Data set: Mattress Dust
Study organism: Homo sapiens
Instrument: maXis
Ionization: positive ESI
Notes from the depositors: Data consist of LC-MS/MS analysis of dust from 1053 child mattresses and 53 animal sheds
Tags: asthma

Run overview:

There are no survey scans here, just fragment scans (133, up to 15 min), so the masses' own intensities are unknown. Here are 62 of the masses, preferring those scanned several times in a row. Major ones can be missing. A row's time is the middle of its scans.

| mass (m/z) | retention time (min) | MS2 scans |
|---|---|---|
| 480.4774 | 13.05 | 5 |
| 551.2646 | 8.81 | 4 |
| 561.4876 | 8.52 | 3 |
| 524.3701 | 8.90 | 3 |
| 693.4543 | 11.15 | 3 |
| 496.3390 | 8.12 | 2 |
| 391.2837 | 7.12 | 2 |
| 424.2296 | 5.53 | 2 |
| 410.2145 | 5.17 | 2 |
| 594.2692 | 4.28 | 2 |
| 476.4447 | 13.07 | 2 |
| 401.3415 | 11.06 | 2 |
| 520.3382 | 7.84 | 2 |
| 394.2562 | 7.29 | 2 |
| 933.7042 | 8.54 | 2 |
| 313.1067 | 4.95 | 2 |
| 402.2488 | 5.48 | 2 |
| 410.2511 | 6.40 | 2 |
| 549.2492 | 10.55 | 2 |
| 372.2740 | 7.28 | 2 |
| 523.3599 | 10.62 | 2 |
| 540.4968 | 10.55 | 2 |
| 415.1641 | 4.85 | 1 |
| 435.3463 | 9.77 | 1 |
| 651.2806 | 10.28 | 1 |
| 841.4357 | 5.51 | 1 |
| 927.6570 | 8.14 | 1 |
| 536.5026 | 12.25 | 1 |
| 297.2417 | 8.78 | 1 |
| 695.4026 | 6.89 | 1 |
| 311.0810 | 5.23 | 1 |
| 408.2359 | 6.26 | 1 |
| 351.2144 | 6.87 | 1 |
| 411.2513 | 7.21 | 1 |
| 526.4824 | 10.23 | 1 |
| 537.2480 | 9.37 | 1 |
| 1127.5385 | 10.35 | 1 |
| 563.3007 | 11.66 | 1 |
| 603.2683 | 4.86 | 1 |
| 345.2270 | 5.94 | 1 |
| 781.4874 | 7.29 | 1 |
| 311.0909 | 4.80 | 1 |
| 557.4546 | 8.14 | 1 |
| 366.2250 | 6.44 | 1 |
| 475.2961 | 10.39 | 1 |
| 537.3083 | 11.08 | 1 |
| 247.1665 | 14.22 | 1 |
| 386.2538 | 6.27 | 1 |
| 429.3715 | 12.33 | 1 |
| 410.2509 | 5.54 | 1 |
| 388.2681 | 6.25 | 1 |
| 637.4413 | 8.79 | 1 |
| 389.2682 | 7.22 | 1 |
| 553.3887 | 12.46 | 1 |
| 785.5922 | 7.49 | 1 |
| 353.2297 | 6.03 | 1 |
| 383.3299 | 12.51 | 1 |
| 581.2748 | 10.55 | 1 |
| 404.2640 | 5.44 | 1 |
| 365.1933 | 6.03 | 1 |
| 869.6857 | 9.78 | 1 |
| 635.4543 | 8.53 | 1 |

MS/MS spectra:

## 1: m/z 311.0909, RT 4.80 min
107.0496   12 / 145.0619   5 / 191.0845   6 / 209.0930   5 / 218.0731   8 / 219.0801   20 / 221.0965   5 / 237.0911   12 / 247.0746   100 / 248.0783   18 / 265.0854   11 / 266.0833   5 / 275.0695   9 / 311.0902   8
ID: Likely formula C18H14O5 ([M+H]+, ion C18H15O5+). (p = 0.94).
Fragment ions: 311.0902 C18H15O5+ precursor; 275.0695 C18H11O3+ (loss of 2 H2O); 265.0854 C17H13O3+ (loss of CH2O2); 247.0746 C17H11O2+ (loss of CH2O2 + H2O); 237.0911 C16H13O2+ (loss of C2H2O3); 221.0965 C16H13O+ (loss of C2H2O4); 219.0801 C16H11O+ (loss of C2H4O4); 191.0845 C15H11+ (loss of C3H4O5); 107.0496 C7H7O+

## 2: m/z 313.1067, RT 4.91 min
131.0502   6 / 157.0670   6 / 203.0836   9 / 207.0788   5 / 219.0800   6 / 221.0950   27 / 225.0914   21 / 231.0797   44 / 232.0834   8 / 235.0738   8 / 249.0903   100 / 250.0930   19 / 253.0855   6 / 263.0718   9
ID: Likely formula C18H16O5 ([M+H]+, ion C18H17O5+). (p = 0.97).
Fragment ions: 263.0718 C17H11O3+; 253.0855 C16H13O3+ (loss of C2H4O2); 249.0903 C17H13O2+ (loss of CH2O2 + H2O); 235.0738 C16H11O2+ (loss of C2H6O3); 231.0797 C17H11O+; 225.0914 C15H13O2+ (loss of C3H4O3); 221.0950 C16H13O+ (loss of C2H4O4); 219.0800 C16H11O+ (loss of C2H6O4); 207.0788 C15H11O+ (loss of C3H6O4); 203.0836 C16H11+ (loss of C2H6O5); 131.0502 C9H7O+ (loss of C9H10O4)

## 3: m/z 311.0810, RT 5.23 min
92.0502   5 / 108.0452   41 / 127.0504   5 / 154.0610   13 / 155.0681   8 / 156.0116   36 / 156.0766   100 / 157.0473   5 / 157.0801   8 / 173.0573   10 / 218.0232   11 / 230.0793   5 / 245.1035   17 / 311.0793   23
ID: Likely Sulfadimethoxine, COc1cc(NS(=O)(=O)c2ccc(N)cc2)nc(OC)n1 (C12H14N4O4S, [M+H]+). (p = 0.78).
Chance of each structure for C12H14N4O4S [M+H]+: Sulfadimethoxine, COc1cc(NS(=O)(=O)c2ccc(N)cc2)nc(OC)n1 78%; sulphamoprine, COc1cc(OC)nc(NS(=O)(=O)c2ccc(N)cc2)n1 9%; Sulfadoxine, COc1ncnc(NS(=O)(=O)c2ccc(N)cc2)c1OC 5%; not listed 8%
Fragment ions: 311.0793 C12H15N4O4S+ precursor; 245.1035 C12H13N4O2+ (loss of H2O2S); 218.0232 C6H8N3O4S+ (loss of C6H7N); 173.0573 C6H9N2O4+ (loss of C6H6N2S); 156.0766 C6H10N3O2+ (loss of C6H5NO2S); 156.0116 C6H6NO2S+ (loss of C6H9N3O2); 154.0610 C6H8N3O2+ (loss of C6H7NO2S); 127.0504 C5H7N2O2+ (loss of C7H8N2O2S); 108.0452 C6H6NO+; 92.0502 C6H6N+

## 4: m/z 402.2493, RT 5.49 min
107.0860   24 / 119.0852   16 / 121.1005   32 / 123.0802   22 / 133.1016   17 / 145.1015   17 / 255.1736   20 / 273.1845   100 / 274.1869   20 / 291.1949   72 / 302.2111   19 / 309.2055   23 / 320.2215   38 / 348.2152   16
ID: Likely formula C20H35NO7 ([M+H]+, ion C20H36NO7+). (p = 0.92).
Chance of each structure for C20H35NO7 [M+H]+: CCC(O)C=CC1OC(C(O)CCCCCCCC(=O)NCC(=O)O)CC1O (in silico) 8%; CCC(O)C=CC(O)C1CC(O)C(CCCCCCCC(=O)NCC(=O)O)O1 (in silico) 3%; not listed 89%
Fragment ions: 348.2152 C20H30NO4+ (loss of 3 H2O); 320.2215 C19H30NO3+; 309.2055 C18H29O4+ (loss of C2H7NO3); 302.2111 C19H28NO2+; 291.1949 C18H27O3+; 273.1845 C18H25O2+; 255.1736 C18H23O+; 145.1015 C11H13+; 133.1016 C10H13+; 123.0802 C8H11O+; 121.1005 C9H13+; 119.0852 C9H11+; 107.0860 C8H11+

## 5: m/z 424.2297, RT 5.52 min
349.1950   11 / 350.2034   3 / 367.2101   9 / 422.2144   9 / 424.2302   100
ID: Appears at about the same time as scan 4, and together they fit one molecule, C20H35NO7, as [M+H]+ there and [M+Na]+ here. The ion is then C20H35NNaO7+.
Fragment ions: 424.2302 C20H35NNaO7+ precursor; 349.1950 C18H30NaO5+ (loss of C2H5NO2)

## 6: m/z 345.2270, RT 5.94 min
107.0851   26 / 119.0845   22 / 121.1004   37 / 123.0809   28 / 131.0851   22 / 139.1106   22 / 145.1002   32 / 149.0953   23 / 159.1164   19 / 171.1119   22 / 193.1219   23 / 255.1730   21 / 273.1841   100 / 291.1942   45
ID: Likely formula C18H32O6 ([M+H]+, ion C18H33O6+). (p = 0.96).
Fragment ions: 291.1942 C18H27O3+ (loss of 3 H2O); 273.1841 C18H25O2+; 255.1730 C18H23O+; 159.1164 C12H15+; 149.0953 C10H13O+; 145.1002 C11H13+; 139.1106 C9H15O+; 131.0851 C10H11+; 123.0809 C8H11O+; 121.1004 C9H13+; 119.0845 C9H11+; 107.0851 C8H11+

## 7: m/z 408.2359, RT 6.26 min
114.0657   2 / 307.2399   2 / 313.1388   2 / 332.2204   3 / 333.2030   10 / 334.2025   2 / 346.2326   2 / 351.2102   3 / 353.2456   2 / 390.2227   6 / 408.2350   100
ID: Likely formula C20H35NO6 ([M+Na]+, ion C20H35NNaO6+). (p = 0.93).
Fragment ions: 408.2350 C20H35NNaO6+ precursor; 390.2227 C20H33NNaO5+ (loss of H2O); 351.2102 C18H32NaO5+ (loss of C2H3NO); 346.2326 C19H33NNaO3+ (loss of CH2O3); 333.2030 C18H30NaO4+ (loss of C2H5NO2)

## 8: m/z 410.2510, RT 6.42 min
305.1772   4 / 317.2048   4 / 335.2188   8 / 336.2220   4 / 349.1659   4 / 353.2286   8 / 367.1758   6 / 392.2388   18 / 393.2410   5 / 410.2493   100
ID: Likely formula C20H37NO6 ([M+Na]+, ion C20H37NNaO6+). (p = 0.88).
Fragment ions: 410.2493 C20H37NNaO6+ precursor; 392.2388 C20H35NNaO5+ (loss of H2O); 335.2188 C18H32NaO4+ (loss of C2H5NO2); 317.2048 C18H30NaO3+ (loss of C2H7NO3); 305.1772 C18H25O4+

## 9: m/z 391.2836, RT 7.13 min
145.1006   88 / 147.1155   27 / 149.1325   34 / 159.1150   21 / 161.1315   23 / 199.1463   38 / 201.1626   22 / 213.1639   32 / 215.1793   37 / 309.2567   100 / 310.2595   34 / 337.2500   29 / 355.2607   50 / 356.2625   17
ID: Putatively 12-Ketolithocholic acid (C24H38O4, [M+H]+): CC(CCC(=O)O)C1CCC2C3CCC4CC(O)CCC4(C)C3CC(=O)C12C.
Fragment ions: 355.2607 C24H35O2+ (loss of 2 H2O); 337.2500 C24H33O+ (loss of 3 H2O); 309.2567 C23H33+; 215.1793 C16H23+ (loss of C8H16O4); 213.1639 C16H21+ (loss of C8H18O4); 201.1626 C15H21+ (loss of C9H18O4); 199.1463 C15H19+ (loss of C9H20O4); 161.1315 C12H17+; 159.1150 C12H15+; 149.1325 C11H17+; 147.1155 C11H15+; 145.1006 C11H13+

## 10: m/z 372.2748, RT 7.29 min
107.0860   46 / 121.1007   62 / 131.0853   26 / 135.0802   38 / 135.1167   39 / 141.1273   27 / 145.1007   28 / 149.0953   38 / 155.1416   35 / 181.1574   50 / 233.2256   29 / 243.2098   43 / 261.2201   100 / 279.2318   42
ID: Likely formula C20H37NO5 ([M+H]+, ion C20H38NO5+). (p = 0.89).
Chance of each structure for C20H37NO5 [M+H]+: CCCCCCCCC(O)C1CCC(CCCCC(=O)NCC(=O)O)O1 (in silico) 13%; not listed 87%
Fragment ions: 279.2318 C18H31O2+ (loss of C2H7NO3); 261.2201 C18H29O+; 243.2098 C18H27+; 233.2256 C17H29+ (loss of C3H9NO5); 181.1574 C12H21O+ (loss of C8H17NO4); 155.1416 C10H19O+; 149.0953 C10H13O+; 145.1007 C11H13+; 141.1273 C9H17O+; 135.1167 C10H15+; 135.0802 C9H11O+; 131.0853 C10H11+; 121.1007 C9H13+; 107.0860 C8H11+

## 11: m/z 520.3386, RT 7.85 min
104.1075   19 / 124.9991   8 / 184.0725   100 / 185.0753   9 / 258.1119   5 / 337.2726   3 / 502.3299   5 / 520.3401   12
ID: Fragments are those of a lysophosphatidylcholine. Mass fits LPC 18:2, C26H50NO7P, as [M+H]+.
Fragment ions: 520.3401 C26H51NO7P+ precursor; 502.3299 C26H49NO6P+ (loss of H2O); 184.0725 C5H15NO4P+; 124.9991 C2H6O4P+; 104.1075 C5H14NO+

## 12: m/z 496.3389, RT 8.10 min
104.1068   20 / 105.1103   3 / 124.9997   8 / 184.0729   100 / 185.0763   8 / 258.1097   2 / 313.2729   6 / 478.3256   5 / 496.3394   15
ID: Lipid: LPC 16:0 (C24H50NO7P, [M+H]+).
Fragment ions: 496.3394 C24H51NO7P+ precursor; 478.3256 C24H49NO6P+ (loss of H2O); 313.2729 C19H37O3+ (loss of C5H14NO4P); 184.0729 C5H15NO4P+; 124.9997 C2H6O4P+; 104.1068 C5H14NO+

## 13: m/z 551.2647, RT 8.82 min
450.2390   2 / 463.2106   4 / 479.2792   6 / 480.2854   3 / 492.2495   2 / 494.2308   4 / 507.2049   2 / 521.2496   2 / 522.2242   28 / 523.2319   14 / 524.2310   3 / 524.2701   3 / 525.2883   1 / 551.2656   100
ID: Likely formula C33H34N4O4 ([M+H]+, ion C33H35N4O4+). (p = 0.75). Class: Tetrapyrroles and derivatives.
Chance of each structure for C33H34N4O4 [M+H]+: CCCC1=C(C)c2cc3nc(cc4[nH]c(cc5[nH]c6c(c1n2)C(=O)OC(=O)c6c5C)C(CC)C4C)C(C(C)=O)=C3C 20%; CCC1=C(C)C2=NC1=CC1=NC3=C(C(=O)OC(=O)C3=C1C)C1=NC(=CC3=NC(=C2)C(CC)=C3C)C(C)C1CCCO (in silico) 5%; not listed 75%
Fragment ions: 551.2656 C33H35N4O4+ precursor; 523.2319 C31H31N4O4+ (loss of C2H4); 521.2496 C32H33N4O3+ (loss of CH2O); 507.2049 C30H27N4O4+ (loss of C3H8); 494.2308 C32H32NO4+ (loss of CH3N3); 479.2792 C31H35N4O+ (loss of C2O3); 463.2106 C29H27N4O2+ (loss of C4H8O2)

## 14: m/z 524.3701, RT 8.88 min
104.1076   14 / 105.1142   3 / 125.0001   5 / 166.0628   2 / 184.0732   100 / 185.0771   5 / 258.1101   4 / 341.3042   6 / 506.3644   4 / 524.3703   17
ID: Lipid: LPC 18:0 (C26H54NO7P, [M+H]+). Branching and the place of the chain on the backbone are not determined.
Fragment ions: 524.3703 C26H55NO7P+ precursor; 506.3644 C26H53NO6P+ (loss of H2O); 341.3042 C21H41O3+ (loss of C5H14NO4P); 184.0732 C5H15NO4P+; 125.0001 C2H6O4P+; 104.1076 C5H14NO+

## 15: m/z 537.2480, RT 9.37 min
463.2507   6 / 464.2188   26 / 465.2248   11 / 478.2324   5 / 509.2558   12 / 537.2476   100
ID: Likely formula C32H32N4O4 ([M+H]+, ion C32H33N4O4+). A better scan would help confirm this. (p = 0.75).
Chance of each structure for C32H32N4O4 [M+H]+: C=Cc1c(C)c2cc3nc(cc4[nH]c(cc5nc(cc1[nH]2)C(C)=C5CC)c(C)c4C(=O)O)C(CCC(=O)O)=C3C 8%; CCC1=C(C)C2=CC3=NC(=CC4=NC(=CC5=NC(=CC1=N2)C(C)=C5)C(C)=C4CCC(=O)O)C(CCC(=O)O)=C3C 4%; not listed 88%
Fragment ions: 537.2476 C32H33N4O4+ precursor; 509.2558 C31H33N4O3+ (loss of CO); 464.2188 C31H30NO3+ (loss of CH3N3O); 463.2507 C30H31N4O+ (loss of C2H2O3)

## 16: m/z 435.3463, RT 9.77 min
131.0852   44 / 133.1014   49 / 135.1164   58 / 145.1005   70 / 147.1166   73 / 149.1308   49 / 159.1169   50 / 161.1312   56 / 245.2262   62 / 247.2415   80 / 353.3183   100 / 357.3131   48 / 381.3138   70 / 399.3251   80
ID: Likely formula C27H46O4 ([M+H]+, ion C27H47O4+). (p = 0.87).
Fragment ions: 399.3251 C27H43O2+ (loss of 2 H2O); 381.3138 C27H41O+ (loss of 3 H2O); 357.3131 C25H41O+ (loss of C2H6O3); 353.3183 C26H41+; 247.2415 C18H31+ (loss of C9H16O4); 245.2262 C18H29+ (loss of C9H18O4); 161.1312 C12H17+; 159.1169 C12H15+; 149.1308 C11H17+; 147.1166 C11H15+; 145.1005 C11H13+; 135.1164 C10H15+; 133.1014 C10H13+; 131.0852 C10H11+

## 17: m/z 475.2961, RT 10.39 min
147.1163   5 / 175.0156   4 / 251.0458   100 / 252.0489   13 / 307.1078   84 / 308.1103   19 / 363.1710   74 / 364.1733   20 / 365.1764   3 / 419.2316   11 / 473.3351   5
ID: [M+H]+ of C28H43O4P; best candidate, uncertain: bis(2,4-ditert-butylphenyl) hydrogen phosphate, CC(C)(C)c1ccc(OP(=O)(O)Oc2ccc(C(C)(C)C)cc2C(C)(C)C)c(C(C)(C)C)c1. (p = 0.57).
Chance of each structure for C28H43O4P [M+H]+: bis(2,4-ditert-butylphenyl) hydrogen phosphate, CC(C)(C)c1ccc(OP(=O)(O)Oc2ccc(C(C)(C)C)cc2C(C)(C)C)c(C(C)(C)C)c1 57%; not listed 43%
Fragment ions: 419.2316 C24H36O4P+ (loss of C4H8); 363.1710 C20H28O4P+ (loss of C8H16); 307.1078 C16H20O4P+ (loss of C12H24); 251.0458 C12H12O4P+; 147.1163 C11H15+

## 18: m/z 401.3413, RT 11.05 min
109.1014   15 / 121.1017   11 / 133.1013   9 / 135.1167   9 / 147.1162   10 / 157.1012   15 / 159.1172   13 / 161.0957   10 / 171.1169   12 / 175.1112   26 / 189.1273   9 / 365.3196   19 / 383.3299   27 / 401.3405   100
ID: Formula C27H44O2, ion [M+H]+. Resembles 7-Oxocholesterol (CC(C)CCCC(C)C1CCC2C3C(=O)C=C4CC(O)CCC4(C)C3CCC12C) but not peak for peak; possibly an isomer.
Fragment ions: 401.3405 C27H45O2+ precursor; 383.3299 C27H43O+ (loss of H2O); 365.3196 C27H41+ (loss of 2 H2O); 189.1273 C13H17O+; 175.1112 C12H15O+; 171.1169 C13H15+; 161.0957 C11H13O+; 159.1172 C12H15+; 157.1012 C12H13+; 147.1162 C11H15+; 135.1167 C10H15+; 133.1013 C10H13+; 121.1017 C9H13+; 109.1014 C8H13+

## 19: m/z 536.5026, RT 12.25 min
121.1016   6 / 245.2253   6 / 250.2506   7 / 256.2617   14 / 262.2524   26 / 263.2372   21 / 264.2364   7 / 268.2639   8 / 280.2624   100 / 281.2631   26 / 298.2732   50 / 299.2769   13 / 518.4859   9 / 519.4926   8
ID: Likely formula C34H65NO3 ([M+H]+, ion C34H66NO3+). (p = 0.93).
Fragment ions: 298.2732 C18H36NO2+; 280.2624 C18H34NO+; 268.2639 C17H34NO+; 263.2372 C18H31O+; 262.2524 C18H32N+; 256.2617 C16H34NO+; 250.2506 C17H32N+; 245.2253 C18H29+; 121.1016 C9H13+

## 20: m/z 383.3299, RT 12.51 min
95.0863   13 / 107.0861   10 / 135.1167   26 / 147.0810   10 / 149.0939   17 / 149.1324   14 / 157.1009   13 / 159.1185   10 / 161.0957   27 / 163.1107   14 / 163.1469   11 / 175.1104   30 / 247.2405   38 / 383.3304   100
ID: [M+H]+ of C27H42O; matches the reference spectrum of CC(C)CCCC(C)C1CCC2C3=CC=C4CC(=O)CCC4(C)C3CCC21C.
Fragment ions: 383.3304 C27H43O+ precursor; 247.2405 C18H31+ (loss of C9H12O); 175.1104 C12H15O+; 163.1469 C12H19+; 163.1107 C11H15O+; 161.0957 C11H13O+; 159.1185 C12H15+; 157.1009 C12H13+; 149.1324 C11H17+; 147.0810 C10H11O+; 135.1167 C10H15+; 107.0861 C8H11+; 95.0863 C7H11+

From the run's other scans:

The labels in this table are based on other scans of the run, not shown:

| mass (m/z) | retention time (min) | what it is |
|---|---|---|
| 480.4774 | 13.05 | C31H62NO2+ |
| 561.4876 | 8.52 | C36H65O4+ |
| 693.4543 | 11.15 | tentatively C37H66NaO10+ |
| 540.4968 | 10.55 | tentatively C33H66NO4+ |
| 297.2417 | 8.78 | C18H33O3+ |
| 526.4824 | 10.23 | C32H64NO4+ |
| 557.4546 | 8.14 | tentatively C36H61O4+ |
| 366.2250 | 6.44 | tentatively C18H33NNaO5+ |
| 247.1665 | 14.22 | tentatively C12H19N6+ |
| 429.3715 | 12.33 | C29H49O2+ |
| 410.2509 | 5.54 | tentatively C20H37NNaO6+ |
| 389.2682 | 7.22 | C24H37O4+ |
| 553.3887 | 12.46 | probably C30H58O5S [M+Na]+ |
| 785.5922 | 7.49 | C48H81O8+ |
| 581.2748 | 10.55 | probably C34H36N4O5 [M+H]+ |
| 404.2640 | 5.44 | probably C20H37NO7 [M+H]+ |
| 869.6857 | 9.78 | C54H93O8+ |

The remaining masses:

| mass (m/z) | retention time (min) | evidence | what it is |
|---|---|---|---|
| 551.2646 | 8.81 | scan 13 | probably C33H34N4O4 [M+H]+ |
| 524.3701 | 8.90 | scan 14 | LPC 18:0, C26H54NO7P [M+H]+ |
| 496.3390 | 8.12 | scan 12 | LPC 16:0, C24H50NO7P [M+H]+ |
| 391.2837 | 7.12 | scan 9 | putatively 12-Ketolithocholic acid, C24H38O4 [M+H]+ |
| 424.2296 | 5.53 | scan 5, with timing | probably [M+Na]+ of the molecule that gives 402.2488 (C20H35NO7) |
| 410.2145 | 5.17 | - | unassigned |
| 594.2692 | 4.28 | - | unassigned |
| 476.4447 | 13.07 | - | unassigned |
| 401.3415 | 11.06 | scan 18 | tentatively 7-Oxocholesterol or an isomer, C27H44O2 [M+H]+ |
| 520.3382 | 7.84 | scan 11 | LPC 18:2, C26H50NO7P [M+H]+ |
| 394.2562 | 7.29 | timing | probably [M+Na]+ of the molecule that gives 372.2740 (C20H37NO5) |
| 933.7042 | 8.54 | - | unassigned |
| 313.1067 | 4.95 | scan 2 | probably C18H16O5 [M+H]+ |
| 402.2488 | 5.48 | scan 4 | probably C20H35NO7 [M+H]+ |
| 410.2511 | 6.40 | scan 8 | probably C20H37NO6 [M+Na]+ |
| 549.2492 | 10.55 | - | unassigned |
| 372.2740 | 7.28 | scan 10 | probably C20H37NO5 [M+H]+ |
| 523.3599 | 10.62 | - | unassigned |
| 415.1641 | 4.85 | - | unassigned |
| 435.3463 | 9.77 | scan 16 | probably C27H46O4 [M+H]+ |
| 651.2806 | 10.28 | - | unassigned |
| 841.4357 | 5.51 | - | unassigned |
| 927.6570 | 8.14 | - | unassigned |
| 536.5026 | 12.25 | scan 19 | probably C34H65NO3 [M+H]+ |
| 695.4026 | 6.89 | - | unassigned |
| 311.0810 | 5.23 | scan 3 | likely Sulfadimethoxine, C12H14N4O4S [M+H]+, often an added standard |
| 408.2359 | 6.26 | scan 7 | probably C20H35NO6 [M+Na]+ |
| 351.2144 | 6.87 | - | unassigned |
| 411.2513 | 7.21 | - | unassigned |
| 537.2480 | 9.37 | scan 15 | probably C32H32N4O4 [M+H]+ |
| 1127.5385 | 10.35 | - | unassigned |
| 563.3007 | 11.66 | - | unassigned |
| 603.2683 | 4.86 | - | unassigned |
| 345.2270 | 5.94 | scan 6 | probably C18H32O6 [M+H]+ |
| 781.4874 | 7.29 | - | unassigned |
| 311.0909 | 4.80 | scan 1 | probably C18H14O5 [M+H]+ |
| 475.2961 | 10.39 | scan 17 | tentatively bis(2,4-ditert-butylphenyl) hydrogen phosphate, C28H43O4P [M+H]+, usually a lab contaminant |
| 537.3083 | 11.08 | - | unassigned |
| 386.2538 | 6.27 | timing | probably [M+H]+ of the molecule that gives 408.2359 (C20H35NO6) |
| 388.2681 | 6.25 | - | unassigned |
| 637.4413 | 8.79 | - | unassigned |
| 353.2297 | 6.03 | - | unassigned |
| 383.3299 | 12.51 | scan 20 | putatively CC(C)CCCC(C)C1CCC2C3=CC=C4CC(=O)CCC4(C)C3CCC21C, C27H42O [M+H]+ |
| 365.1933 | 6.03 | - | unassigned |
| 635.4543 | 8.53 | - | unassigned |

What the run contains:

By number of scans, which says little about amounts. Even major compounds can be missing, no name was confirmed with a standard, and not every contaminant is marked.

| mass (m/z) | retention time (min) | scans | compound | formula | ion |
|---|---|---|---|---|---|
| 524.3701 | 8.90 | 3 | LPC 18:0 | C26H54NO7P | [M+H]+ |
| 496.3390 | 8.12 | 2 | LPC 16:0 | C24H50NO7P | [M+H]+ |
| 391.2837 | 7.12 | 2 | putatively 12-Ketolithocholic acid | C24H38O4 | [M+H]+ |
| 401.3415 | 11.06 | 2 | tentatively 7-Oxocholesterol or an isomer | C27H44O2 | [M+H]+ |
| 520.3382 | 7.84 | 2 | LPC 18:2 | C26H50NO7P | [M+H]+ |
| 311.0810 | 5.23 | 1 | likely Sulfadimethoxine, often an added standard | C12H14N4O4S | [M+H]+ |
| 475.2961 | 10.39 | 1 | tentatively bis(2,4-ditert-butylphenyl) hydrogen phosphate, usually a lab contaminant | C28H43O4P | [M+H]+ |
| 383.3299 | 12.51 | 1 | putatively CC(C)CCCC(C)C1CCC2C3=CC=C4CC(=O)CCC4(C)C3CCC21C | C27H42O | [M+H]+ |